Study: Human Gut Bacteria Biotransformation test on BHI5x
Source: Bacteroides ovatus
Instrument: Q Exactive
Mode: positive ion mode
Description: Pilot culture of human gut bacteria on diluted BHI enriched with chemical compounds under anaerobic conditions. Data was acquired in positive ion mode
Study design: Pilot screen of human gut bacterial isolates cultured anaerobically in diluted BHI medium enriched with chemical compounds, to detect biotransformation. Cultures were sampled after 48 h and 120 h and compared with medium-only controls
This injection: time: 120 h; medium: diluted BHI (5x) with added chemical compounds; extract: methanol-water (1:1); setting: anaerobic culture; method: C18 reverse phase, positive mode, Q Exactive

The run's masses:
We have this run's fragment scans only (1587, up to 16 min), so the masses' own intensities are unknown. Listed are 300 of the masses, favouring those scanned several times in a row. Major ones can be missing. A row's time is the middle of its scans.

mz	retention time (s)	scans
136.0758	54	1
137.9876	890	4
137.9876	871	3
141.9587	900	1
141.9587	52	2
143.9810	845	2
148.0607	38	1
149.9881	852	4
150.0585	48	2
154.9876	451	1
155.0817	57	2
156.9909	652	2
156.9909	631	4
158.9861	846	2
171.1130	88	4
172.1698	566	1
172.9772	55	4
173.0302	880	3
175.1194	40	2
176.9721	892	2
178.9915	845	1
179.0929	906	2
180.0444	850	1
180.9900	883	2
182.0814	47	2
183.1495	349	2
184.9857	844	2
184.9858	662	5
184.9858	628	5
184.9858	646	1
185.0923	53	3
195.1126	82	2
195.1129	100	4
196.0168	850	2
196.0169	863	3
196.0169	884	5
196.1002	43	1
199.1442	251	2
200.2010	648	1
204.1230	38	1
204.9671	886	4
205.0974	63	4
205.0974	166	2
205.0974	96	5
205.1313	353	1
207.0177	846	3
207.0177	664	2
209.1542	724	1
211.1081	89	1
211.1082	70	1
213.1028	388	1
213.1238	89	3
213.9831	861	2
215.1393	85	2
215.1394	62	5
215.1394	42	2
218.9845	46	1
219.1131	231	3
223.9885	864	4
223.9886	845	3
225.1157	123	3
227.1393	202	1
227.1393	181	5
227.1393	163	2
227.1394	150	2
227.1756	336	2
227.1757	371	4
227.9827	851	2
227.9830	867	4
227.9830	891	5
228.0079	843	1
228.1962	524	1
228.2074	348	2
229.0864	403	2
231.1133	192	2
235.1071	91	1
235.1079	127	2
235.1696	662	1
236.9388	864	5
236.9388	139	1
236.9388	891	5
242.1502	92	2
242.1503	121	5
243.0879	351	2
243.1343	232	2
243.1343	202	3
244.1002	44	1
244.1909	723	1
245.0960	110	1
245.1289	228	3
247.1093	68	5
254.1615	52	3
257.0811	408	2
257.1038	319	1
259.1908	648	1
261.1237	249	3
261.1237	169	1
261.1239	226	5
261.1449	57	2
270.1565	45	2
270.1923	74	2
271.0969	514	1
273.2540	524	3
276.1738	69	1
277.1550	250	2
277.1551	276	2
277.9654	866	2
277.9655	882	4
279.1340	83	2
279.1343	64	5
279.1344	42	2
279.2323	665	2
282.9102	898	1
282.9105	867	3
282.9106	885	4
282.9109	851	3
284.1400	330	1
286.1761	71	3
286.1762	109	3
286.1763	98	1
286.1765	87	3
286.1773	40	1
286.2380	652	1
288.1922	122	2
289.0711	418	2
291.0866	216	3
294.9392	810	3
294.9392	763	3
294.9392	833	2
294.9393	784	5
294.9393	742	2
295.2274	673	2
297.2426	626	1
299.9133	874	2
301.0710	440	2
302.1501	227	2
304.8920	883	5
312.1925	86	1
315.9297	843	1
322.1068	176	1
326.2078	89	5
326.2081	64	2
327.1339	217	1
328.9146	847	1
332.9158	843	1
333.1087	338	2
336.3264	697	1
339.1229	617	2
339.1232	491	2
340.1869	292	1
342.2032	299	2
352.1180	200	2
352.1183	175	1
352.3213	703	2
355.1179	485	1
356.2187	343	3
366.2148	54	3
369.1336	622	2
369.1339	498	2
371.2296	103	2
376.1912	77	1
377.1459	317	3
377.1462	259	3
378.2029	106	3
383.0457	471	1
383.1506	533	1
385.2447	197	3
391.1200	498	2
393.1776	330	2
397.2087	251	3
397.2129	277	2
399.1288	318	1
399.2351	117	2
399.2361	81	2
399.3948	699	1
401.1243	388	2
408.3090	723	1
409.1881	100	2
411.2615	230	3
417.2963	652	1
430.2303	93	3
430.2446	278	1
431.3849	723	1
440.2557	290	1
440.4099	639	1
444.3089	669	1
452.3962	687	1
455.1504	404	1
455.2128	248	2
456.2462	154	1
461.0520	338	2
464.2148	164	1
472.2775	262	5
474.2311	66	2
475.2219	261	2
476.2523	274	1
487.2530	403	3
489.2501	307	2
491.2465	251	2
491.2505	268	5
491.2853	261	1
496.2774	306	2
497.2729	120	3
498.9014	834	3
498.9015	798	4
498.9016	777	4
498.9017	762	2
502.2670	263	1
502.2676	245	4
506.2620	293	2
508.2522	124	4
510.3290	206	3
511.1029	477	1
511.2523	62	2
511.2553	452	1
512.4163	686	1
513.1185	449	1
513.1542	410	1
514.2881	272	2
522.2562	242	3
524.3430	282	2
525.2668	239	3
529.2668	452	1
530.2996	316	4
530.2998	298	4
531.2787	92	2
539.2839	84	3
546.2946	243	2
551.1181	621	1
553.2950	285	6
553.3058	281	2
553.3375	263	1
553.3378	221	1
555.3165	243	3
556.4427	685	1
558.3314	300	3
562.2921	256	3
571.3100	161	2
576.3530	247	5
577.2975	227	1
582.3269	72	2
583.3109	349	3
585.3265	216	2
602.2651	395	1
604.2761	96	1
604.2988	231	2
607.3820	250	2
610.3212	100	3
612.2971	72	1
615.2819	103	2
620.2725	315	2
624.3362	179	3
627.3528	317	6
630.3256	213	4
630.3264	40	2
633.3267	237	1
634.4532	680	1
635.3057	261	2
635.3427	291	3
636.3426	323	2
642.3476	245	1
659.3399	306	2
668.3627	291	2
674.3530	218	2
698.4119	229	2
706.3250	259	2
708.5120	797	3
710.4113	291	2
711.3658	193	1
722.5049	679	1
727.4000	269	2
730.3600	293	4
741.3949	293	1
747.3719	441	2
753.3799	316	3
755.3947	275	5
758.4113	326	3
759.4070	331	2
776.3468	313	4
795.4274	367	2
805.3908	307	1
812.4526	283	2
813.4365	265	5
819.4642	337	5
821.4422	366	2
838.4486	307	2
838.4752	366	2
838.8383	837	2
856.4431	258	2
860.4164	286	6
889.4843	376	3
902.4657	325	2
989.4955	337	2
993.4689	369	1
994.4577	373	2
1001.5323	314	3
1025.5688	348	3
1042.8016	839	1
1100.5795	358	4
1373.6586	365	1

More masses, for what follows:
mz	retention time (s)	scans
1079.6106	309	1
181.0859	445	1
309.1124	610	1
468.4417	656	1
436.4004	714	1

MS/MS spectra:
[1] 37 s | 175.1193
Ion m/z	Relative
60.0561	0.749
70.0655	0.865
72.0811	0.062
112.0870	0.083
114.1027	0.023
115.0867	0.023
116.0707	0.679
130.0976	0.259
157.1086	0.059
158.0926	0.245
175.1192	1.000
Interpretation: [M+H]+ of Arginine (C6H14N4O2); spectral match. N=C(N)NCCCC(N)C(=O)O.
Peaks:
  175.1192: C6H15N4O2+ precursor
  158.0926: C6H12N3O2+ loss of NH3
  157.1086: C6H13N4O+ loss of H2O
  130.0976: C5H12N3O+ loss of CH3NO
  116.0707: C5H10NO2+ (*CCCC(N)C(=O)O)
  115.0867: C5H11N2O+ loss of CH4N2O
  114.1027: C5H12N3+ loss of CH3NO2
  112.0870: C5H10N3+ loss of CH5NO2
  72.0811: C4H10N+
  70.0655: C4H8N+

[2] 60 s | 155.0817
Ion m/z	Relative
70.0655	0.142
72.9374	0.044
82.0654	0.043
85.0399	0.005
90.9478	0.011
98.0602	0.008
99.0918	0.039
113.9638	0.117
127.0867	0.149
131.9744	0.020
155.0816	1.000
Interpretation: [M+H]+ of C7H10N2O2: Cyclo-prolylglycine, O=C1NCC(=O)N2CCCC12, or an isomer much like it. Estimated probability 0.90.
Peaks:
  155.0816: C7H11N2O2+ precursor
  127.0867: C6H11N2O+ loss of CO
  99.0918: C5H11N2+ loss of C2O2
  98.0602: C5H8NO+ loss of C2H3NO
  82.0654: C5H8N+ loss of C2H3NO2
  70.0655: C4H8N+ loss of C3H3NO2

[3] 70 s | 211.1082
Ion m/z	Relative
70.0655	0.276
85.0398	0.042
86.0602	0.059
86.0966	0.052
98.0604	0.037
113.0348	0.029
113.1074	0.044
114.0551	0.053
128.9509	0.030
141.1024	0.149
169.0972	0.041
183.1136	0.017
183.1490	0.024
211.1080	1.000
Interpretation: Tentatively Cyclic-Pro-hyp, O=C1C2CC(O)CN2C(=O)C2CCCN12 or a related isomer (C10H14N2O3, [M+H]+). Estimated probability 0.69.
Peaks:
  211.1080: C10H15N2O3+ precursor
  183.1136: C9H15N2O2+ loss of CO
  169.0972: C8H13N2O2+ loss of C2H2O
  141.1024: C7H13N2O+ loss of C3H2O2
  114.0551: C5H8NO2+ loss of C5H7NO
  113.1074: C6H13N2+ loss of C4H2O3
  113.0348: C4H5N2O2+ loss of C6H10O
  98.0604: C5H8NO+
  86.0966: C5H12N+
  86.0602: C4H8NO+
  85.0398: C3H5N2O+
  70.0655: C4H8N+

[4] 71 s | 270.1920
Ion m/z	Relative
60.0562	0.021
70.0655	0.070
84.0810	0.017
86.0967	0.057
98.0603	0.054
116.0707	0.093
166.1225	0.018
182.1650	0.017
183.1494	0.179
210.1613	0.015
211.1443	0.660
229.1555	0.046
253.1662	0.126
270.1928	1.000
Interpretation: Tentatively cyclo(L-Leu-Arg), CC(C)CC1NC(=O)C(CCCNC(=N)N)NC1=O or a related isomer (C12H23N5O2, [M+H]+). Estimated probability 0.51.
Ranked candidates for C12H23N5O2 [M+H]+:
  cyclo(L-Leu-Arg), CC(C)CC1NC(=O)C(CCCNC(=N)N)NC1=O, p=36%
  CCC(C)C1NC(=O)C(CCCNC(=N)N)NC1=O (in silico), p=8%
  other, p=56%
Peaks:
  270.1928: C12H24N5O2+ precursor
  253.1662: C12H21N4O2+ loss of NH3
  211.1443: C11H19N2O2+ loss of CH5N3
  183.1494: C10H19N2O+ loss of C2H5N3O
  116.0707: C5H10NO2+
  98.0603: C5H8NO+
  86.0967: C5H12N+
  70.0655: C4H8N+

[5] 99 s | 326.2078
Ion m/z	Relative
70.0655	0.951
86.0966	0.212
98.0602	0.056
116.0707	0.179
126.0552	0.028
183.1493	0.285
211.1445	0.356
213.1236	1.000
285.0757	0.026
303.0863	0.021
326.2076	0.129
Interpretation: Tentatively Ile-Pro-Pro, CCC(C)C(N)C(=O)N1CCCC1C(=O)N1CCCC1C(=O)O or a related isomer (C16H27N3O4, [M+H]+). Estimated probability 0.57.
Peaks:
  326.2076: C16H28N3O4+ precursor
  213.1236: C10H17N2O3+
  211.1445: C11H19N2O2+
  183.1493: C10H19N2O+
  116.0707: C5H10NO2+
  98.0602: C5H8NO+
  86.0966: C5H12N+
  70.0655: C4H8N+

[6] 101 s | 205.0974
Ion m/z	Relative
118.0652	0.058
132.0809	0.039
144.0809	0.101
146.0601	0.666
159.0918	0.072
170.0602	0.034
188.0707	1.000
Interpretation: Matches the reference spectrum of Tryptophan. Formula C11H12N2O2, ion [M+H]+, structure NC(Cc1c[nH]c2ccccc12)C(=O)O. Alternative with the same formula: O=C(O)CNCc1c[nH]c2ccccc12.
Peaks:
  188.0707: C11H10NO2+ loss of NH3
  170.0602: C11H8NO+ loss of H2O + NH3
  159.0918: C10H11N2+ loss of CH2O2
  146.0601: C9H8NO+ loss of C2H5NO
  144.0809: C10H10N+ loss of CH3NO2
  132.0809: C9H10N+ loss of C2H3NO2
  118.0652: C8H8N+ loss of C3H5NO2

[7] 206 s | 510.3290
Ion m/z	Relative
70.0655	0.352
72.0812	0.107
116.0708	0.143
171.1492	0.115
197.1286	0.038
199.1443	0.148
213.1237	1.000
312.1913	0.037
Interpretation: [M+H]+ of C25H43N5O6; probably CC(C)C(N)C(=O)NC(C(=O)NC(C(=O)N1CCCC1C(=O)N1CCCC1C(=O)O)C(C)C)C(C)C or a near isomer. Estimated probability 0.79.
Peaks:
  213.1237: C10H17N2O3+
  199.1443: C10H19N2O2+
  171.1492: C9H19N2O+
  116.0708: C5H10NO2+
  72.0812: C4H10N+
  70.0655: C4H8N+

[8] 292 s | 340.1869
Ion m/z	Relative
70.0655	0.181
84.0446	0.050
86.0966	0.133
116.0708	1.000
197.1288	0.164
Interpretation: Tentatively CCC(C)C(NC(=O)C1CCC(=O)N1)C(=O)N1CCCC1C(=O)O or a related isomer (C16H25N3O5, [M+H]+). Estimated probability 0.60.
Peaks:
  197.1288: C10H17N2O2+
  116.0708: C5H10NO2+
  86.0966: C5H12N+
  84.0446: C4H6NO+
  70.0655: C4H8N+

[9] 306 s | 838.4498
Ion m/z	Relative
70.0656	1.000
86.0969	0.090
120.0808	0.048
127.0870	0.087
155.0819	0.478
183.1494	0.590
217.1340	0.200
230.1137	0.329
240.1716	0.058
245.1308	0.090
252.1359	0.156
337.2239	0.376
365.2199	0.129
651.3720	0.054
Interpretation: Tentatively CCC(C)C(NC(=O)C1CCCN1C(=O)CNC(=O)C1CCCN1C(=O)C(Cc1ccccc1)NC(=O)C1CCCN1)C(=O)N1CCCC1C(=O)NC(CC(N)=O)C(=O)O or a related isomer (C41H59N9O10, [M+H]+). Estimated probability 0.51.
Ranked candidates for C41H59N9O10 [M+H]+:
  CCC(C)C(NC(=O)C1CCCN1C(=O)CNC(=O)C1CCCN1C(=O)C(Cc1ccccc1)NC(=O)C1CCCN1)C(=O)N1CCCC1C(=O)NC(CC(N)=O)C(=O)O, p=42%
  CC(C)CC(NC(=O)C1CCCN1C(=O)CNC(=O)C1CCCN1C(=O)C(Cc1ccccc1)NC(=O)C1CCCN1)C(=O)N1CCCC1C(=O)NC(CC(N)=O)C(=O)O (in silico), p=3%
  other, p=55%
Peaks:
  651.3720: C31H51N6O9+
  365.2199: C19H25N8+
  337.2239: C17H29N4O3+
  252.1359: C14H20O4+•
  240.1716: C12H22N3O2+
  230.1137: C9H16N3O4+
  217.1340: C13H17N2O+
  183.1494: C10H19N2O+
  155.0819: C7H11N2O2+
  127.0870: C6H11N2O+
  120.0808: C8H10N+
  86.0969: C5H12N+
  70.0656: C4H8N+

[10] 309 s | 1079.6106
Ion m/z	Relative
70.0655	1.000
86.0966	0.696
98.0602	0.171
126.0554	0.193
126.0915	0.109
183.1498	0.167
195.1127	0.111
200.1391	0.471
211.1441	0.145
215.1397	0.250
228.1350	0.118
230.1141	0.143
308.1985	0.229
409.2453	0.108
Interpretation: Tentatively CCC(C)C(NC(=O)C(N)CC(N)=O)C(=O)N1CCCC1C(=O)N1CCCC1C(=O)NC(CC(C)C)C(=O)NC(C(=O)NC(CCC(N)=O)C(=O)NC(C(=O)N1CCCC1C(=O)NC(C(=O)O)C(C)C)C(C)O)C(C)O or a related isomer (C49H82N12O15, [M+H]+). Estimated probability 0.52.
Ranked candidates for C49H82N12O15 [M+H]+:
  CCC(C)C(NC(=O)C(N)CC(N)=O)C(=O)N1CCCC1C(=O)N1CCCC1C(=O)NC(CC(C)C)C(=O)NC(C(=O)NC(CCC(N)=O)C(=O)NC(C(=O)N1CCCC1C(=O)NC(C(=O)O)C(C)C)C(C)O)C(C)O, p=25%
  other, p=75%
Peaks:
  308.1985: C18H28O4+•
  230.1141: C9H16N3O4+
  228.1350: C10H18N3O3+
  215.1397: C10H19N2O3+
  211.1441: C11H19N2O2+
  200.1391: C9H18N3O2+
  195.1127: C10H15N2O2+
  183.1498: C10H19N2O+
  126.0915: C7H12NO+
  126.0554: C6H8NO2+
  98.0602: C5H8NO+
  86.0966: C5H12N+
  70.0655: C4H8N+

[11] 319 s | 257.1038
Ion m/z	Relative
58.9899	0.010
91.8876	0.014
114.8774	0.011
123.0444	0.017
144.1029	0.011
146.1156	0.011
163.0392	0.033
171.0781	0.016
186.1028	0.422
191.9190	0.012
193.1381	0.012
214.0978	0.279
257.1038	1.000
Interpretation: Likely Lumiflavin, Cc1cc2nc3c(O)nc(=O)nc-3n(C)c2cc1C (C13H12N4O2, [M+H]+). Estimated probability 0.81. Class: Pteridines and derivatives.
Ranked candidates for C13H12N4O2 [M+H]+:
  Lumiflavin, Cc1cc2nc3c(O)nc(=O)nc-3n(C)c2cc1C, p=81%
  other, p=19%
Peaks:
  257.1038: C13H13N4O2+ precursor
  214.0978: C12H12N3O+ loss of HNCO
  186.1028: C11H12N3+ loss of C2HNO2

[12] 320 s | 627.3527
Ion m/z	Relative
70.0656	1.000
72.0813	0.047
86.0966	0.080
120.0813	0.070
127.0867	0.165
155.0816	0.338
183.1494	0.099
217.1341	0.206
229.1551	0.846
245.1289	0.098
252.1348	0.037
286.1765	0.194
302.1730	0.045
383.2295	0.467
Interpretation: [M+H]+ of C32H46N6O7; probably Isoleucine, L-prolyl-phenylalanyl-prolylglycyl-prolyl-, CCC(C)C(NC(=O)C1CCCN1C(=O)CNC(=O)C1CCCN1C(=O)C(Cc1ccccc1)NC(=O)C1CCCN1)C(=O)O or a near isomer. Estimated probability 0.74. Class: Polypeptides.
Peaks:
  383.2295: C18H31N4O5+
  286.1765: C13H24N3O4+
  245.1289: C14H17N2O2+
  229.1551: C11H21N2O3+
  217.1341: C13H17N2O+
  183.1494: C10H19N2O+
  155.0816: C7H11N2O2+
  127.0867: C6H11N2O+
  120.0813: C8H10N+
  86.0966: C5H12N+
  72.0813: C4H10N+
  70.0656: C4H8N+

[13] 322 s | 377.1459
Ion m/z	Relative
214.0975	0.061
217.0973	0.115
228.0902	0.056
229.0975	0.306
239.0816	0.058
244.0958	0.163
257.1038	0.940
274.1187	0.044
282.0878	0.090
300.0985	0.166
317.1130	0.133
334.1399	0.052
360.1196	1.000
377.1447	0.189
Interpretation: Likely Riboflavin, Cc1cc2nc3c(=O)[nH]c(=O)nc-3n(CC(O)C(O)C(O)CO)c2cc1C (C17H20N4O6, [M+H]+). Estimated probability 0.83.
Ranked candidates for C17H20N4O6 [M+H]+:
  Riboflavin, Cc1cc2nc3c(=O)[nH]c(=O)nc-3n(CC(O)C(O)C(O)CO)c2cc1C, p=83%
  other, p=17%
Peaks:
  377.1447: C17H21N4O6+ precursor
  360.1196: C17H18N3O6+ loss of NH3
  334.1399: C16H20N3O5+ loss of HNCO
  317.1130: C16H17N2O5+ loss of CH4N2O
  300.0985: C15H14N3O4+ loss of C2H7NO2
  282.0878: C15H12N3O3+
  274.1187: C14H16N3O3+
  257.1038: C13H13N4O2+ (*Cn1c2nc(=O)[nH]c(=O)c-2nc2cc(C)c(C)cc21)
  244.0958: C12H12N4O2+•
  239.0816: C14H11N2O2+
  229.0975: C13H13N2O2+
  217.0973: C12H13N2O2+
  214.0975: C12H12N3O+

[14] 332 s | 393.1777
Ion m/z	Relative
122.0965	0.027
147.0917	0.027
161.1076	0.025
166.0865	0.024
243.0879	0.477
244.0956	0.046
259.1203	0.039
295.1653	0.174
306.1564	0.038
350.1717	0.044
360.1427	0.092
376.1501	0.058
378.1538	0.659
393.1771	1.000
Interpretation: Likely Cc1cc2c(cc1C)N(CC(O)C(O)C(O)CO)c1[nH]c(=O)[nH]c(=O)c1N2C (C18H24N4O6, [M+H]+). Estimated probability 0.72.
Ranked candidates for C18H24N4O6 [M+H]+:
  Cc1cc2c(cc1C)N(CC(O)C(O)C(O)CO)c1[nH]c(=O)[nH]c(=O)c1N2C, p=72%
  other, p=28%
Peaks:
  393.1771: C18H25N4O6+ precursor
  378.1538: C17H22N4O6+•
  376.1501: C18H22N3O6+ loss of NH3
  360.1427: C17H20N4O5+•
  350.1717: C17H24N3O5+ loss of HNCO
  295.1653: C15H23N2O4+ loss of C3H2N2O2
  243.0879: C12H11N4O2+
  147.0917: C9H11N2+
  122.0965: C8H12N+

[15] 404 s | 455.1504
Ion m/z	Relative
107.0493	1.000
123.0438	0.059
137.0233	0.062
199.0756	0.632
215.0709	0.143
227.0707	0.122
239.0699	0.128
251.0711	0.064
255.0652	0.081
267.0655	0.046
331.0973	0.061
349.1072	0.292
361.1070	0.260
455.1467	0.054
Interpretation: C28H22O6, seen as [M+H]+. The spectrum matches epsilon-viniferin, Oc1ccc(C=Cc2cc(O)cc3c2C(c2cc(O)cc(O)c2)C(c2ccc(O)cc2)O3)cc1 (MSI level 2).
Peaks:
  455.1467: C28H23O6+ precursor
  361.1070: C22H17O5+ loss of C6H6O
  349.1072: C21H17O5+
  267.0655: C16H11O4+
  255.0652: C15H11O4+
  251.0711: C16H11O3+
  239.0699: C15H11O3+
  227.0707: C14H11O3+
  215.0709: C13H11O3+
  199.0756: C13H11O2+
  137.0233: C7H5O3+
  123.0438: C7H7O2+
  107.0493: C7H7O+

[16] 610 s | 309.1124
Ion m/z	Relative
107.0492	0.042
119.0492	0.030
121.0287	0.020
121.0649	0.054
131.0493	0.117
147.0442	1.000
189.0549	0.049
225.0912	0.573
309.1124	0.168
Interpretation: [M+H]+ of Bisdemethoxycurcumin (C19H16O4); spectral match. c1cc(C=CC(=O)CC(=O)C=Cc2ccc(O)cc2)ccc1O The spectrum does not separate it from 5-hydroxy-1,7-bis(4-hydroxyphenyl)hepta-1,4,6-trien-3-one (O=C(C=Cc1ccc(O)cc1)C=C(O)C=Cc1ccc(O)cc1).
Peaks:
  309.1124: C19H17O4+ precursor
  225.0912: C15H13O2+ loss of C4H4O2
  189.0549: C11H9O3+
  147.0442: C9H7O2+
  131.0493: C9H7O+
  121.0649: C8H9O+
  121.0287: C7H5O2+
  119.0492: C8H7O+
  107.0492: C7H7O+

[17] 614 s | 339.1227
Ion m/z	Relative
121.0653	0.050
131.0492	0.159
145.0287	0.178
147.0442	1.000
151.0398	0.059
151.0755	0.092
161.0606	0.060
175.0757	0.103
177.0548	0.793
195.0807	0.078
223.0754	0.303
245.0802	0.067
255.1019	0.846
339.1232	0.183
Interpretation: [M+H]+, C20H18O5, COc1cc(C=CC(=O)CC(=O)C=Cc2ccc(O)cc2)ccc1O, Demethoxycurcumin [level 2].
Peaks:
  339.1232: C20H19O5+ precursor
  255.1019: C16H15O3+ loss of C4H4O2
  223.0754: C15H11O2+
  195.0807: C14H11O+
  177.0548: C10H9O3+ feruloyl acylium
  175.0757: C11H11O2+
  161.0606: C10H9O2+ (*CC(=O)C=Cc1ccc(O)cc1)
  151.0755: C9H11O2+
  151.0398: C8H7O3+
  147.0442: C9H7O2+ coumaroyl acylium
  145.0287: C9H5O2+
  131.0492: C9H7O+
  121.0653: C8H9O+ (*C=Cc1ccc(O)cc1)

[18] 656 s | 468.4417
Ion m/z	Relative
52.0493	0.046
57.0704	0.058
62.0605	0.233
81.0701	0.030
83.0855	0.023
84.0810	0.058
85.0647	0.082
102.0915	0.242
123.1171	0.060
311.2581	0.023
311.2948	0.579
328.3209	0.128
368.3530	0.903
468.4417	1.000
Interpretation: [M+H]+ of C29H57NO3; probably CCCCCCCCCCCCCCCCCC(=O)OCCN1C(C)(C)CC(O)CC1(C)C or a near isomer. Estimated probability 0.72. Class: Fatty Acyls.
Peaks:
  468.4417: C29H58NO3+ precursor
  368.3530: C23H46NO2+
  328.3209: C20H42NO2+
  311.2948: C20H39O2+
  123.1171: C9H15+
  102.0915: C5H12NO+
  85.0647: C5H9O+
  84.0810: C5H10N+
  62.0605: C2H8NO+
  57.0704: C4H9+

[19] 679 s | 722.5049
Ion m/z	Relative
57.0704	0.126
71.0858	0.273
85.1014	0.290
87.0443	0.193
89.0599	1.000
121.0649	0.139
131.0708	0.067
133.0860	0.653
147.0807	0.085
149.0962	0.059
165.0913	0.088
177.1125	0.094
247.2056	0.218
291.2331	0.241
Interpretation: Tentatively CCCCCCCCCc1ccc(OCCOCCOCCOCCOCCOCCOCCOCCOCCOCCOCCO)cc1 or a related isomer (C37H68O12, [M+NH4]+). Estimated probability 0.53.
Ranked candidates for C37H68O12 [M+NH4]+:
  CCCCCCCCCc1ccc(OCCOCCOCCOCCOCCOCCOCCOCCOCCOCCOCCO)cc1, p=37%
  CCCCCCC(C)(C)c1ccc(OCCOCCOCCOCCOCCOCCOCCOCCOCCOCCOCCO)cc1, p=11%
  CCC(C)CCC(CC)c1ccc(OCCOCCOCCOCCOCCOCCOCCOCCOCCOCCOCCO)cc1, p=6%
  other, p=46%
Peaks:
  291.2331: C19H31O2+
  247.2056: C17H27O+
  177.1125: C8H17O4+
  165.0913: C10H13O2+
  149.0962: C10H13O+
  147.0807: C10H11O+
  133.0860: C6H13O3+
  131.0708: C6H11O3+
  121.0649: C8H9O+
  89.0599: C4H9O2+
  87.0443: C4H7O2+
  85.1014: C6H13+
  71.0858: C5H11+
  57.0704: C4H9+

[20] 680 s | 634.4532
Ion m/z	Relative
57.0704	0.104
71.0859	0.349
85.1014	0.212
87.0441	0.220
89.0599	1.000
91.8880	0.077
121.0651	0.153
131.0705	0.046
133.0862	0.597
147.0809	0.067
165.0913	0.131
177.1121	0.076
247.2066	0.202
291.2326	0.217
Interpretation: Formula C33H60O10, ion [M+NH4]+. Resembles Nonoxynol-9 (CCCCCCCCCc1ccc(OCCOCCOCCOCCOCCOCCOCCOCCOCCO)cc1) but not peak for peak; possibly an isomer.
Peaks:
  291.2326: C19H31O2+
  247.2066: C17H27O+
  177.1121: C8H17O4+
  165.0913: C10H13O2+
  147.0809: C10H11O+
  133.0862: C6H13O3+
  131.0705: C6H11O3+
  121.0651: C8H9O+
  89.0599: C4H9O2+
  87.0441: C4H7O2+
  85.1014: C6H13+
  71.0859: C5H11+
  57.0704: C4H9+

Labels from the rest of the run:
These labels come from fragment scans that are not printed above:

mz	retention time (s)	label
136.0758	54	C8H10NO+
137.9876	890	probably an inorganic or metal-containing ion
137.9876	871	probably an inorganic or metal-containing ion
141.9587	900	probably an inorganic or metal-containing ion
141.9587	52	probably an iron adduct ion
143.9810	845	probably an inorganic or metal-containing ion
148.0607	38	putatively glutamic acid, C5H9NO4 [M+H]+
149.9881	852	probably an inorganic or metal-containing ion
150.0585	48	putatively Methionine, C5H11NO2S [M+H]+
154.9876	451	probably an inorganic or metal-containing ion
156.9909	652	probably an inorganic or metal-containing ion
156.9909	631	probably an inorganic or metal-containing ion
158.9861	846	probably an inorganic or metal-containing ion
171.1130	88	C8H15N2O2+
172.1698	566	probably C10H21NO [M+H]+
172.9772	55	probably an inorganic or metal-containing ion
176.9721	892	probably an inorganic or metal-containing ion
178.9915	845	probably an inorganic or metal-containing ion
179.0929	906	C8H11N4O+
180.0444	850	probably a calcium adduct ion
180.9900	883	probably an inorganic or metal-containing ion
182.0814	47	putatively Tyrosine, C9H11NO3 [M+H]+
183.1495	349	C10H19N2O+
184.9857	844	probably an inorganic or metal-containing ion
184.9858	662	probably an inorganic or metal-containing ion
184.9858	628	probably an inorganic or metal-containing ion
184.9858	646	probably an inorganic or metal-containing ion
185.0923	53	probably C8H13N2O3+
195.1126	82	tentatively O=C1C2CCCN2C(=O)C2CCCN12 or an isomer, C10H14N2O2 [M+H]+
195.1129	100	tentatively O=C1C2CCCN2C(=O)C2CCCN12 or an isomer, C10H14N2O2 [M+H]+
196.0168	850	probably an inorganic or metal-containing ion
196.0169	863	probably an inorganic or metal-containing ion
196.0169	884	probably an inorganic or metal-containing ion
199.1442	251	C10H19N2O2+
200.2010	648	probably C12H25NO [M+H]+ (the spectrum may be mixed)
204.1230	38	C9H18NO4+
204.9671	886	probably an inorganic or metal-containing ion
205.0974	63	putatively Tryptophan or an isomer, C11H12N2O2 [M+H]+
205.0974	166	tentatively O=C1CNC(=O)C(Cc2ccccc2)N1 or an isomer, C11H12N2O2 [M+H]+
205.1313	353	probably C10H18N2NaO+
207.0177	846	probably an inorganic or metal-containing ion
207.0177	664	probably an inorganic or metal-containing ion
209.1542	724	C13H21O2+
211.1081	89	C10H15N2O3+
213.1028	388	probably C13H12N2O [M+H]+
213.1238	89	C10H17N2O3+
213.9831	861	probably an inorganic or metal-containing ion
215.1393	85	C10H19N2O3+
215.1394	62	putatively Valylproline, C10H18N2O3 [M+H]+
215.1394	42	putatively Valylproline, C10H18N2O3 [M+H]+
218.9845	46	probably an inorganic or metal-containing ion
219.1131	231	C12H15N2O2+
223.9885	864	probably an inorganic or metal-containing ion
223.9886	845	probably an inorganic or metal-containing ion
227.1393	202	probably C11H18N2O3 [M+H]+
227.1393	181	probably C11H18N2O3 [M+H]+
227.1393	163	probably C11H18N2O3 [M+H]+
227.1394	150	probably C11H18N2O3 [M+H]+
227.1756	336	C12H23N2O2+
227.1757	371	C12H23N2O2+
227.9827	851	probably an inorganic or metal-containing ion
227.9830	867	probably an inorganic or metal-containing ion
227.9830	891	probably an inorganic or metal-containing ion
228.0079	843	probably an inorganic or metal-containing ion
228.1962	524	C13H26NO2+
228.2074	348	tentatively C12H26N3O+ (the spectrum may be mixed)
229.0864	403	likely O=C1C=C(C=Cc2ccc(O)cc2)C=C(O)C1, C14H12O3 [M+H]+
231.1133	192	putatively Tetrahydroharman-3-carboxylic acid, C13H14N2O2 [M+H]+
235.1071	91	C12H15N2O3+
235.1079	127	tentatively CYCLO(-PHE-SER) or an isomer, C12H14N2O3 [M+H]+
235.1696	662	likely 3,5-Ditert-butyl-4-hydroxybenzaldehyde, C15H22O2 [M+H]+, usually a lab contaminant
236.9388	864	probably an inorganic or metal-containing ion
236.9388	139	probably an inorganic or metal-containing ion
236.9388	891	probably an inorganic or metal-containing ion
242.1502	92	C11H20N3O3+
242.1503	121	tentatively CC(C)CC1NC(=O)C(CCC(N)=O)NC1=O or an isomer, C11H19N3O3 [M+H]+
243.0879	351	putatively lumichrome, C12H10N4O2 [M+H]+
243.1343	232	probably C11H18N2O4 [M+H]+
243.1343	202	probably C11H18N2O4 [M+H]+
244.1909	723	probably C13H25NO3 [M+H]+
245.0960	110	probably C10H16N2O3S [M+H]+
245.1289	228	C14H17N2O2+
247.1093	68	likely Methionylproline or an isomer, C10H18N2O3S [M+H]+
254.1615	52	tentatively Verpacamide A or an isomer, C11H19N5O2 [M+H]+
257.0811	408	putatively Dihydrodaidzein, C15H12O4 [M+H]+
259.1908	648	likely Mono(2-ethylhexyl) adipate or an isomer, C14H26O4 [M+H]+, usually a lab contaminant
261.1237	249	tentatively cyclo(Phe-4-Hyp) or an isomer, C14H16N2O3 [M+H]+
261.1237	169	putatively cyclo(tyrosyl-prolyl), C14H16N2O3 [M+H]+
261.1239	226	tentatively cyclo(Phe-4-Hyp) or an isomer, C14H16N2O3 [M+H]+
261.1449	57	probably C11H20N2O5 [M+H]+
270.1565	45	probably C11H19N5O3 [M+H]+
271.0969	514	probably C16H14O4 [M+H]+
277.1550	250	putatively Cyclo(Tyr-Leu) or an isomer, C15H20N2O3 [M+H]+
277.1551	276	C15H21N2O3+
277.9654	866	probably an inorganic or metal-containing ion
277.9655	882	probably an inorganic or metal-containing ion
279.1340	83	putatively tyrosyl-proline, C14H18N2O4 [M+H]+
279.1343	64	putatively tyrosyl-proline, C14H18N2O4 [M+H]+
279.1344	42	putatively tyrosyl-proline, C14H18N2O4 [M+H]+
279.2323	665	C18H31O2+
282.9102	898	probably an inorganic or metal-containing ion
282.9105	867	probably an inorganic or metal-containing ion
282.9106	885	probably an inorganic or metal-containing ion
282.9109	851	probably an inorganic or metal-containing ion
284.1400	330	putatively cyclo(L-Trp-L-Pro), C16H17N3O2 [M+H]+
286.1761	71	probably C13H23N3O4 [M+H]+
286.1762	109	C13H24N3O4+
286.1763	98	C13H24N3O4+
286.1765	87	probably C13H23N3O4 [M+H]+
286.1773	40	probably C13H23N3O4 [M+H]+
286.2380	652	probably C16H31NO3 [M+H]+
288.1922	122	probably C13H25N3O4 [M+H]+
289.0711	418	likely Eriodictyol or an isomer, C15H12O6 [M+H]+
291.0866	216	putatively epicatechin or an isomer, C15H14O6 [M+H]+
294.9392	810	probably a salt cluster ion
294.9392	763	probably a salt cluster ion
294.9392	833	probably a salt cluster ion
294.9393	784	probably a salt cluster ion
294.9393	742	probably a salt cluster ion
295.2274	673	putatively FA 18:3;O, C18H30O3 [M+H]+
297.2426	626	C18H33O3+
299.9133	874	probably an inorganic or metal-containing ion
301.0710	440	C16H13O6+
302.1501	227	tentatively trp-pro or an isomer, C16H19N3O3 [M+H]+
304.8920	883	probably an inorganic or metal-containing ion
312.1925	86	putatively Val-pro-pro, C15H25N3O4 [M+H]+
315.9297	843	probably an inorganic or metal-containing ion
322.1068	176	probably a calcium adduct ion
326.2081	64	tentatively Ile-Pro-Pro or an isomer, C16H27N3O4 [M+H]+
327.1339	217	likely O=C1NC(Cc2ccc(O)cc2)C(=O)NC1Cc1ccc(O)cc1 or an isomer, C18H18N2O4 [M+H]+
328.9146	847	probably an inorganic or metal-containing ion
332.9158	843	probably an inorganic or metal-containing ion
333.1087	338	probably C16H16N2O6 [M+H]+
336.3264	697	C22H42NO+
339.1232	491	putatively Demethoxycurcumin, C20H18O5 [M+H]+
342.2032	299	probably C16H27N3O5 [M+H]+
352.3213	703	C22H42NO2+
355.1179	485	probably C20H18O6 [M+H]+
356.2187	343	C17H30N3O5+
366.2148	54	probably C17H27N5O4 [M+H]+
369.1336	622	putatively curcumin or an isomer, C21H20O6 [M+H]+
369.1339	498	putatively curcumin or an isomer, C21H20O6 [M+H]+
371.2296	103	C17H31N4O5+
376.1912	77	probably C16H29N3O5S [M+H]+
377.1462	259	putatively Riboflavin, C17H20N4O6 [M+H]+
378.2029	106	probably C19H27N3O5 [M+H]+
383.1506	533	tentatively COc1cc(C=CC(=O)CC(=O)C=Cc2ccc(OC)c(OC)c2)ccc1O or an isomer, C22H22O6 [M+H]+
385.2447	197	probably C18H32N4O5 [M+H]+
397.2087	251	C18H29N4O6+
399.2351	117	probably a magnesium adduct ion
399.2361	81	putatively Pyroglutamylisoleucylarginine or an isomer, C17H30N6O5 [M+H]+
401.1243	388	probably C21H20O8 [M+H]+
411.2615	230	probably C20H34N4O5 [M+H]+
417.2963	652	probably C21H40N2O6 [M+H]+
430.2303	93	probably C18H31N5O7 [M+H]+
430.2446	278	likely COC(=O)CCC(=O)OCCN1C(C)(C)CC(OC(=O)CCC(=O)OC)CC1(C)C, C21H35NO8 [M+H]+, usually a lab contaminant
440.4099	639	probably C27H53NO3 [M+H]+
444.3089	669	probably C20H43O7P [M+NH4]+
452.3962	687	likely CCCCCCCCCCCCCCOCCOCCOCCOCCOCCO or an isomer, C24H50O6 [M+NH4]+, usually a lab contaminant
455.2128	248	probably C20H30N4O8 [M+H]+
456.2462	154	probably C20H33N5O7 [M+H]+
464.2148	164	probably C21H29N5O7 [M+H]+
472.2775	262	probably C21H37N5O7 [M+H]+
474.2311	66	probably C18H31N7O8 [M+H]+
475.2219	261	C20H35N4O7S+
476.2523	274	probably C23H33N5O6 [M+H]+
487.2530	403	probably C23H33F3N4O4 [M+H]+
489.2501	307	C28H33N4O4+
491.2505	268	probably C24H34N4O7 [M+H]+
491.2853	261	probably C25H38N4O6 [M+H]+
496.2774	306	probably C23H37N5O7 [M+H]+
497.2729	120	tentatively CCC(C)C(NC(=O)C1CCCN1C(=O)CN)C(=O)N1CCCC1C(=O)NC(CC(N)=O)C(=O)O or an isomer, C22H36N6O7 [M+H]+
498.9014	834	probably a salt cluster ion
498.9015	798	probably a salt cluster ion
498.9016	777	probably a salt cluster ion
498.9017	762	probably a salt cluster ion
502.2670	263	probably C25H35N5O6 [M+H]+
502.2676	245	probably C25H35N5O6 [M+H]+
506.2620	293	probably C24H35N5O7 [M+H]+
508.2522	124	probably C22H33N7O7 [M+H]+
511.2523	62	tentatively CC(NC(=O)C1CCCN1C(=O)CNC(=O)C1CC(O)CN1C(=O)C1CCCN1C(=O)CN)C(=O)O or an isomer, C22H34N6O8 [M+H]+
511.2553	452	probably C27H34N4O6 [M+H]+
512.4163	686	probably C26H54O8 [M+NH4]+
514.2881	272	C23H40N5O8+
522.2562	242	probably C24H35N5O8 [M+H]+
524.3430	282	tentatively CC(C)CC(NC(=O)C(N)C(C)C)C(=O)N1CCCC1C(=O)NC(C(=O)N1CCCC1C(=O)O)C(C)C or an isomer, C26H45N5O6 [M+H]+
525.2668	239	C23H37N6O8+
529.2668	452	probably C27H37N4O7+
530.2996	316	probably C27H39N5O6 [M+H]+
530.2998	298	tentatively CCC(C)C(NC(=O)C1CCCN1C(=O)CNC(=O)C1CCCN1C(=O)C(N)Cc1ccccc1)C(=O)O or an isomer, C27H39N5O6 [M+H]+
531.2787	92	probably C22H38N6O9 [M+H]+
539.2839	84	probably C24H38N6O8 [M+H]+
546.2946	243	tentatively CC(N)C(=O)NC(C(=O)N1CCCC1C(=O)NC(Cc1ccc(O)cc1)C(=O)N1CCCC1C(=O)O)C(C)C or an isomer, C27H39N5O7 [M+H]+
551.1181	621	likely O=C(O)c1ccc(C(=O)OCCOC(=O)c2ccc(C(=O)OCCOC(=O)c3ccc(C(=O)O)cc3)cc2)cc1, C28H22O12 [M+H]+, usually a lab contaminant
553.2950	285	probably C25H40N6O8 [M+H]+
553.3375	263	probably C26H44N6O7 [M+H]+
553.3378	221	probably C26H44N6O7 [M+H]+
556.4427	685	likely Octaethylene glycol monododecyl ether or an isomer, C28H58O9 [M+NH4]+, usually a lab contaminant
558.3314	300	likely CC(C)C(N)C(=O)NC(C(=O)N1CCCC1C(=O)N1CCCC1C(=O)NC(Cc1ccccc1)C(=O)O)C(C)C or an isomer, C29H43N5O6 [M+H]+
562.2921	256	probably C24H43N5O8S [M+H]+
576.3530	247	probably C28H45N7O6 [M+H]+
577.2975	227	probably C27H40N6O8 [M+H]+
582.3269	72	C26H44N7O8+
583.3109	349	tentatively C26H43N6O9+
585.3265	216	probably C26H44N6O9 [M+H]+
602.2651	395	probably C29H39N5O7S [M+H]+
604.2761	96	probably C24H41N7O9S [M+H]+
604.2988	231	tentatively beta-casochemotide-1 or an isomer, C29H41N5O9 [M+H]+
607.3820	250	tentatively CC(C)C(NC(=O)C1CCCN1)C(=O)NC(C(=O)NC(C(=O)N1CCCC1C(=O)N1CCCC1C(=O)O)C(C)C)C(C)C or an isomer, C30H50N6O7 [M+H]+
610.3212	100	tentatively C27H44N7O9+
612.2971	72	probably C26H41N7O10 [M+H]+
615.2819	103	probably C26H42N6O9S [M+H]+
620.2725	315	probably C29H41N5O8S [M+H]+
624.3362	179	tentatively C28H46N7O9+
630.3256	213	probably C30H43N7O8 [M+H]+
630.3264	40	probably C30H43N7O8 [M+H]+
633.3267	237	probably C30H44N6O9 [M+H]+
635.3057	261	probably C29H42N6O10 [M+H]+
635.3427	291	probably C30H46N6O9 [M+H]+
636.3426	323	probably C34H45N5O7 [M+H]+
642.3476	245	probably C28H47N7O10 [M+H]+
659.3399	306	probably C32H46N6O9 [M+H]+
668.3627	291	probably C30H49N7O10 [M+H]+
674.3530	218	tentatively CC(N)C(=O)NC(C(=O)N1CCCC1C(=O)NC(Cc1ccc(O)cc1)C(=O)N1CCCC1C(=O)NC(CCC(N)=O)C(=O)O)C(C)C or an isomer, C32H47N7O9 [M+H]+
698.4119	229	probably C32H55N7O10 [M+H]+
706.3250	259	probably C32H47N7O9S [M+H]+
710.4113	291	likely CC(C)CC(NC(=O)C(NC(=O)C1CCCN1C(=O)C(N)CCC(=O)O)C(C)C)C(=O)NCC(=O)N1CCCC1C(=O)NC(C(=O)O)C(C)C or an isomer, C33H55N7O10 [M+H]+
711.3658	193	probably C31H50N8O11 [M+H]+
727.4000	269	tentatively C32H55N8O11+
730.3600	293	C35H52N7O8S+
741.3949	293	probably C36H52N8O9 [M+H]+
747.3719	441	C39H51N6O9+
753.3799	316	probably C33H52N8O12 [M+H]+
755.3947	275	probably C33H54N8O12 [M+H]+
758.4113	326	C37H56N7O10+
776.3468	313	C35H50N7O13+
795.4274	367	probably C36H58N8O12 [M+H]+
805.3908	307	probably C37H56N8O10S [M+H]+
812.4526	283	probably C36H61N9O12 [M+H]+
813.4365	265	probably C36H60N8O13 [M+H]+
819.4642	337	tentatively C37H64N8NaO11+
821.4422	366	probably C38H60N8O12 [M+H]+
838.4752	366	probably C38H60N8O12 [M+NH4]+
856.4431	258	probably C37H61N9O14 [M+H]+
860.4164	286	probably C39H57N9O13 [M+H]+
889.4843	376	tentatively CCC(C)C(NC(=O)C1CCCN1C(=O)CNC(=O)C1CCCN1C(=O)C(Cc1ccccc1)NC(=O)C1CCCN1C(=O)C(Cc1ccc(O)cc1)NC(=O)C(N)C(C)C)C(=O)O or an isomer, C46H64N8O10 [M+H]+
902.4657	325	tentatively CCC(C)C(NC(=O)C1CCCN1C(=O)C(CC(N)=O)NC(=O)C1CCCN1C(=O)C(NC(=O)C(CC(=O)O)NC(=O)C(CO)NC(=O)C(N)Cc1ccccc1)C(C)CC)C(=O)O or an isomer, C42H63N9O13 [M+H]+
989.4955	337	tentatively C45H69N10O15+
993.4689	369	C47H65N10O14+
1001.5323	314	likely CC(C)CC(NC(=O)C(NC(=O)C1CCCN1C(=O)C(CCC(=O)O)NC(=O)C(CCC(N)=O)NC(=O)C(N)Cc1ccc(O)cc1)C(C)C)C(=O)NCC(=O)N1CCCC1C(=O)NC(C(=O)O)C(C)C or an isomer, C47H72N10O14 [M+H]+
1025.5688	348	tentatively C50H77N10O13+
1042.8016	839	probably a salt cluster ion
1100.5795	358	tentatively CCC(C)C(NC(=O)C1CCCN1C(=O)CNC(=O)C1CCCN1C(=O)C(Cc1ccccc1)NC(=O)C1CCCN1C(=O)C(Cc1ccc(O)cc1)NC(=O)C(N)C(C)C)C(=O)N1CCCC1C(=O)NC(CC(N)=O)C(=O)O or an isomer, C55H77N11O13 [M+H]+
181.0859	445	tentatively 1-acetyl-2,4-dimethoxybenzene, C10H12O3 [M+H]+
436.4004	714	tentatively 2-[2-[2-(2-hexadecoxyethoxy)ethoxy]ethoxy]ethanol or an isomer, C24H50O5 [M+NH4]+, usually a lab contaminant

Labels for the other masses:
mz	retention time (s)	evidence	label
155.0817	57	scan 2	Cyclo-prolylglycine or an isomer, C7H10N2O2 [M+H]+
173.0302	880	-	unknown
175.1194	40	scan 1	putatively Arginine, C6H14N4O2 [M+H]+
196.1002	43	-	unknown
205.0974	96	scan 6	putatively Tryptophan or an isomer, C11H12N2O2 [M+H]+
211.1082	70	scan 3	tentatively Cyclic-Pro-hyp or an isomer, C10H14N2O3 [M+H]+
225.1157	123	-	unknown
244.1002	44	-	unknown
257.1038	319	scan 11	likely Lumiflavin, C13H12N4O2 [M+H]+
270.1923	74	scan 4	tentatively cyclo(L-Leu-Arg) or an isomer, C12H23N5O2 [M+H]+
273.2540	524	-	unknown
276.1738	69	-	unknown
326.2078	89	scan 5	tentatively Ile-Pro-Pro or an isomer, C16H27N3O4 [M+H]+
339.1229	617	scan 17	putatively Demethoxycurcumin, C20H18O5 [M+H]+
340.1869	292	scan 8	tentatively CCC(C)C(NC(=O)C1CCC(=O)N1)C(=O)N1CCCC1C(=O)O or an isomer, C16H25N3O5 [M+H]+
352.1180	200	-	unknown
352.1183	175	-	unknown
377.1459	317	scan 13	likely Riboflavin, C17H20N4O6 [M+H]+
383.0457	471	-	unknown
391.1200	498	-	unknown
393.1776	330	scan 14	likely Cc1cc2c(cc1C)N(CC(O)C(O)C(O)CO)c1[nH]c(=O)[nH]c(=O)c1N2C, C18H24N4O6 [M+H]+
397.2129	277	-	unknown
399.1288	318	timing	probably [M+Na]+ of the molecule that gives 377.1459 (likely Riboflavin)
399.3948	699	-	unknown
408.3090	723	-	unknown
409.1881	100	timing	probably [2M+H]+ of the molecule that gives 205.0974 (putatively Tryptophan or an isomer)
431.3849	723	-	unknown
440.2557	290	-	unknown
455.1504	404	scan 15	putatively epsilon-viniferin, C28H22O6 [M+H]+
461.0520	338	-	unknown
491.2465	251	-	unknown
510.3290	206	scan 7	likely CC(C)C(N)C(=O)NC(C(=O)NC(C(=O)N1CCCC1C(=O)N1CCCC1C(=O)O)C(C)C)C(C)C or an isomer, C25H43N5O6 [M+H]+
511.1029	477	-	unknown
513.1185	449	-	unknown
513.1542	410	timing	probably [2M+H]+ of the molecule that gives 257.0811 (putatively Dihydrodaidzein)
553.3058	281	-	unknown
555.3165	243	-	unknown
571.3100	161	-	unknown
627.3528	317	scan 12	likely Isoleucine, L-prolyl-phenylalanyl-prolylglycyl-prolyl- or an isomer, C32H46N6O7 [M+H]+
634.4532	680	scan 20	tentatively Nonoxynol-9 or an isomer, C33H60O10 [M+NH4]+, usually a lab contaminant
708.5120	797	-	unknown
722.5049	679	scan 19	tentatively CCCCCCCCCc1ccc(OCCOCCOCCOCCOCCOCCOCCOCCOCCOCCOCCO)cc1 or an isomer, C37H68O12 [M+NH4]+, usually a lab contaminant
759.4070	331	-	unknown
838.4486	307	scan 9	tentatively CCC(C)C(NC(=O)C1CCCN1C(=O)CNC(=O)C1CCCN1C(=O)C(Cc1ccccc1)NC(=O)C1CCCN1)C(=O)N1CCCC1C(=O)NC(CC(N)=O)C(=O)O or an isomer, C41H59N9O10 [M+H]+
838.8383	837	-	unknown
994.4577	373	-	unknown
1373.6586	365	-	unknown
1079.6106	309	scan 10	tentatively CCC(C)C(NC(=O)C(N)CC(N)=O)C(=O)N1CCCC1C(=O)N1CCCC1C(=O)NC(CC(C)C)C(=O)NC(C(=O)NC(CCC(N)=O)C(=O)NC(C(=O)N1CCCC1C(=O)NC(C(=O)O)C(C)C)C(C)O)C(C)O or an isomer, C49H82N12O15 [M+H]+
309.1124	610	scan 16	putatively Bisdemethoxycurcumin or an isomer, C19H16O4 [M+H]+
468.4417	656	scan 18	likely CCCCCCCCCCCCCCCCCC(=O)OCCN1C(C)(C)CC(O)CC1(C)C or an isomer, C29H57NO3 [M+H]+, usually a lab contaminant

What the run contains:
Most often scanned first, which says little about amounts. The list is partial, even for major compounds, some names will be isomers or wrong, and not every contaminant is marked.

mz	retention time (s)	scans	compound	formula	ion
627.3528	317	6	likely Isoleucine, L-prolyl-phenylalanyl-prolylglycyl-prolyl- or an isomer	C32H46N6O7	[M+H]+
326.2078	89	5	tentatively Ile-Pro-Pro or an isomer	C16H27N3O4	[M+H]+
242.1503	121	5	tentatively CC(C)CC1NC(=O)C(CCC(N)=O)NC1=O or an isomer	C11H19N3O3	[M+H]+
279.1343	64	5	putatively tyrosyl-proline	C14H18N2O4	[M+H]+
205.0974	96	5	putatively Tryptophan or an isomer	C11H12N2O2	[M+H]+
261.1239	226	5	tentatively cyclo(Phe-4-Hyp) or an isomer	C14H16N2O3	[M+H]+
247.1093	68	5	likely Methionylproline or an isomer	C10H18N2O3S	[M+H]+
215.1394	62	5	putatively Valylproline	C10H18N2O3	[M+H]+
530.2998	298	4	tentatively CCC(C)C(NC(=O)C1CCCN1C(=O)CNC(=O)C1CCCN1C(=O)C(N)Cc1ccccc1)C(=O)O or an isomer	C27H39N5O6	[M+H]+
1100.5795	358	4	tentatively CCC(C)C(NC(=O)C1CCCN1C(=O)CNC(=O)C1CCCN1C(=O)C(Cc1ccccc1)NC(=O)C1CCCN1C(=O)C(Cc1ccc(O)cc1)NC(=O)C(N)C(C)C)C(=O)N1CCCC1C(=O)NC(CC(N)=O)C(=O)O or an isomer	C55H77N11O13	[M+H]+
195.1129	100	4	tentatively O=C1C2CCCN2C(=O)C2CCCN12 or an isomer	C10H14N2O2	[M+H]+
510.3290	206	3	likely CC(C)C(N)C(=O)NC(C(=O)NC(C(=O)N1CCCC1C(=O)N1CCCC1C(=O)O)C(C)C)C(C)C or an isomer	C25H43N5O6	[M+H]+
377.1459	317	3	likely Riboflavin	C17H20N4O6	[M+H]+
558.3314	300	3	likely CC(C)C(N)C(=O)NC(C(=O)N1CCCC1C(=O)N1CCCC1C(=O)NC(Cc1ccccc1)C(=O)O)C(C)C or an isomer	C29H43N5O6	[M+H]+
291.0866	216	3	putatively epicatechin or an isomer	C15H14O6	[M+H]+
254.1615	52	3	tentatively Verpacamide A or an isomer	C11H19N5O2	[M+H]+
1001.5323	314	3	likely CC(C)CC(NC(=O)C(NC(=O)C1CCCN1C(=O)C(CCC(=O)O)NC(=O)C(CCC(N)=O)NC(=O)C(N)Cc1ccc(O)cc1)C(C)C)C(=O)NCC(=O)N1CCCC1C(=O)NC(C(=O)O)C(C)C or an isomer	C47H72N10O14	[M+H]+
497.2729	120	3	tentatively CCC(C)C(NC(=O)C1CCCN1C(=O)CN)C(=O)N1CCCC1C(=O)NC(CC(N)=O)C(=O)O or an isomer	C22H36N6O7	[M+H]+
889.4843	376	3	tentatively CCC(C)C(NC(=O)C1CCCN1C(=O)CNC(=O)C1CCCN1C(=O)C(Cc1ccccc1)NC(=O)C1CCCN1C(=O)C(Cc1ccc(O)cc1)NC(=O)C(N)C(C)C)C(=O)O or an isomer	C46H64N8O10	[M+H]+
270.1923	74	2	tentatively cyclo(L-Leu-Arg) or an isomer	C12H23N5O2	[M+H]+
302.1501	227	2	tentatively trp-pro or an isomer	C16H19N3O3	[M+H]+
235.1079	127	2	tentatively CYCLO(-PHE-SER) or an isomer	C12H14N2O3	[M+H]+
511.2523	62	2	tentatively CC(NC(=O)C1CCCN1C(=O)CNC(=O)C1CC(O)CN1C(=O)C1CCCN1C(=O)CN)C(=O)O or an isomer	C22H34N6O8	[M+H]+
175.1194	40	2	putatively Arginine	C6H14N4O2	[M+H]+
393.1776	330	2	likely Cc1cc2c(cc1C)N(CC(O)C(O)C(O)CO)c1[nH]c(=O)[nH]c(=O)c1N2C	C18H24N4O6	[M+H]+
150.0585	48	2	putatively Methionine	C5H11NO2S	[M+H]+
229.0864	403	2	likely O=C1C=C(C=Cc2ccc(O)cc2)C=C(O)C1	C14H12O3	[M+H]+
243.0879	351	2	putatively lumichrome	C12H10N4O2	[M+H]+
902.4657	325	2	tentatively CCC(C)C(NC(=O)C1CCCN1C(=O)C(CC(N)=O)NC(=O)C1CCCN1C(=O)C(NC(=O)C(CC(=O)O)NC(=O)C(CO)NC(=O)C(N)Cc1ccccc1)C(C)CC)C(=O)O or an isomer	C42H63N9O13	[M+H]+
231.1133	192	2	putatively Tetrahydroharman-3-carboxylic acid	C13H14N2O2	[M+H]+
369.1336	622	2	putatively curcumin or an isomer	C21H20O6	[M+H]+
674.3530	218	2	tentatively CC(N)C(=O)NC(C(=O)N1CCCC1C(=O)NC(Cc1ccc(O)cc1)C(=O)N1CCCC1C(=O)NC(CCC(N)=O)C(=O)O)C(C)C or an isomer	C32H47N7O9	[M+H]+
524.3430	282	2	tentatively CC(C)CC(NC(=O)C(N)C(C)C)C(=O)N1CCCC1C(=O)NC(C(=O)N1CCCC1C(=O)O)C(C)C or an isomer	C26H45N5O6	[M+H]+
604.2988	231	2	tentatively beta-casochemotide-1 or an isomer	C29H41N5O9	[M+H]+
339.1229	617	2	putatively Demethoxycurcumin	C20H18O5	[M+H]+
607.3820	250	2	tentatively CC(C)C(NC(=O)C1CCCN1)C(=O)NC(C(=O)NC(C(=O)N1CCCC1C(=O)N1CCCC1C(=O)O)C(C)C)C(C)C or an isomer	C30H50N6O7	[M+H]+
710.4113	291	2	likely CC(C)CC(NC(=O)C(NC(=O)C1CCCN1C(=O)C(N)CCC(=O)O)C(C)C)C(=O)NCC(=O)N1CCCC1C(=O)NC(C(=O)O)C(C)C or an isomer	C33H55N7O10	[M+H]+
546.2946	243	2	tentatively CC(N)C(=O)NC(C(=O)N1CCCC1C(=O)NC(Cc1ccc(O)cc1)C(=O)N1CCCC1C(=O)O)C(C)C or an isomer	C27H39N5O7	[M+H]+
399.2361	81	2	putatively Pyroglutamylisoleucylarginine or an isomer	C17H30N6O5	[M+H]+
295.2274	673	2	putatively FA 18:3;O	C18H30O3	[M+H]+
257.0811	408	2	putatively Dihydrodaidzein	C15H12O4	[M+H]+
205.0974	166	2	tentatively O=C1CNC(=O)C(Cc2ccccc2)N1 or an isomer	C11H12N2O2	[M+H]+
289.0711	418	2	likely Eriodictyol or an isomer	C15H12O6	[M+H]+
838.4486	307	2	tentatively CCC(C)C(NC(=O)C1CCCN1C(=O)CNC(=O)C1CCCN1C(=O)C(Cc1ccccc1)NC(=O)C1CCCN1)C(=O)N1CCCC1C(=O)NC(CC(N)=O)C(=O)O or an isomer	C41H59N9O10	[M+H]+
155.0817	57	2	Cyclo-prolylglycine or an isomer	C7H10N2O2	[M+H]+
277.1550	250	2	putatively Cyclo(Tyr-Leu) or an isomer	C15H20N2O3	[M+H]+
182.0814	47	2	putatively Tyrosine	C9H11NO3	[M+H]+
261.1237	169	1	putatively cyclo(tyrosyl-prolyl)	C14H16N2O3	[M+H]+
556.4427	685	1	likely Octaethylene glycol monododecyl ether or an isomer, usually a lab contaminant	C28H58O9	[M+NH4]+
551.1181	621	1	likely O=C(O)c1ccc(C(=O)OCCOC(=O)c2ccc(C(=O)OCCOC(=O)c3ccc(C(=O)O)cc3)cc2)cc1, usually a lab contaminant	C28H22O12	[M+H]+
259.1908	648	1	likely Mono(2-ethylhexyl) adipate or an isomer, usually a lab contaminant	C14H26O4	[M+H]+
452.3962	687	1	likely CCCCCCCCCCCCCCOCCOCCOCCOCCOCCO or an isomer, usually a lab contaminant	C24H50O6	[M+NH4]+
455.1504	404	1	putatively epsilon-viniferin	C28H22O6	[M+H]+
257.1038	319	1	likely Lumiflavin	C13H12N4O2	[M+H]+
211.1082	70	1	tentatively Cyclic-Pro-hyp or an isomer	C10H14N2O3	[M+H]+
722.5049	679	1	tentatively CCCCCCCCCc1ccc(OCCOCCOCCOCCOCCOCCOCCOCCOCCOCCOCCO)cc1 or an isomer, usually a lab contaminant	C37H68O12	[M+NH4]+
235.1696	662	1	likely 3,5-Ditert-butyl-4-hydroxybenzaldehyde, usually a lab contaminant	C15H22O2	[M+H]+
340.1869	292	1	tentatively CCC(C)C(NC(=O)C1CCC(=O)N1)C(=O)N1CCCC1C(=O)O or an isomer	C16H25N3O5	[M+H]+
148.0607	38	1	putatively glutamic acid	C5H9NO4	[M+H]+
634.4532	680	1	tentatively Nonoxynol-9 or an isomer, usually a lab contaminant	C33H60O10	[M+NH4]+
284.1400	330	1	putatively cyclo(L-Trp-L-Pro)	C16H17N3O2	[M+H]+
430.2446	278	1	likely COC(=O)CCC(=O)OCCN1C(C)(C)CC(OC(=O)CCC(=O)OC)CC1(C)C, usually a lab contaminant	C21H35NO8	[M+H]+
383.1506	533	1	tentatively COc1cc(C=CC(=O)CC(=O)C=Cc2ccc(OC)c(OC)c2)ccc1O or an isomer	C22H22O6	[M+H]+
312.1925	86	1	putatively Val-pro-pro	C15H25N3O4	[M+H]+
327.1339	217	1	likely O=C1NC(Cc2ccc(O)cc2)C(=O)NC1Cc1ccc(O)cc1 or an isomer	C18H18N2O4	[M+H]+
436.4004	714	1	tentatively 2-[2-[2-(2-hexadecoxyethoxy)ethoxy]ethoxy]ethanol or an isomer, usually a lab contaminant	C24H50O5	[M+NH4]+
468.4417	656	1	likely CCCCCCCCCCCCCCCCCC(=O)OCCN1C(C)(C)CC(O)CC1(C)C or an isomer, usually a lab contaminant	C29H57NO3	[M+H]+
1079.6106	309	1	tentatively CCC(C)C(NC(=O)C(N)CC(N)=O)C(=O)N1CCCC1C(=O)N1CCCC1C(=O)NC(CC(C)C)C(=O)NC(C(=O)NC(CCC(N)=O)C(=O)NC(C(=O)N1CCCC1C(=O)NC(C(=O)O)C(C)C)C(C)O)C(C)O or an isomer	C49H82N12O15	[M+H]+
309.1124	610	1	putatively Bisdemethoxycurcumin or an isomer	C19H16O4	[M+H]+
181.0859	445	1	tentatively 1-acetyl-2,4-dimethoxybenzene	C10H12O3	[M+H]+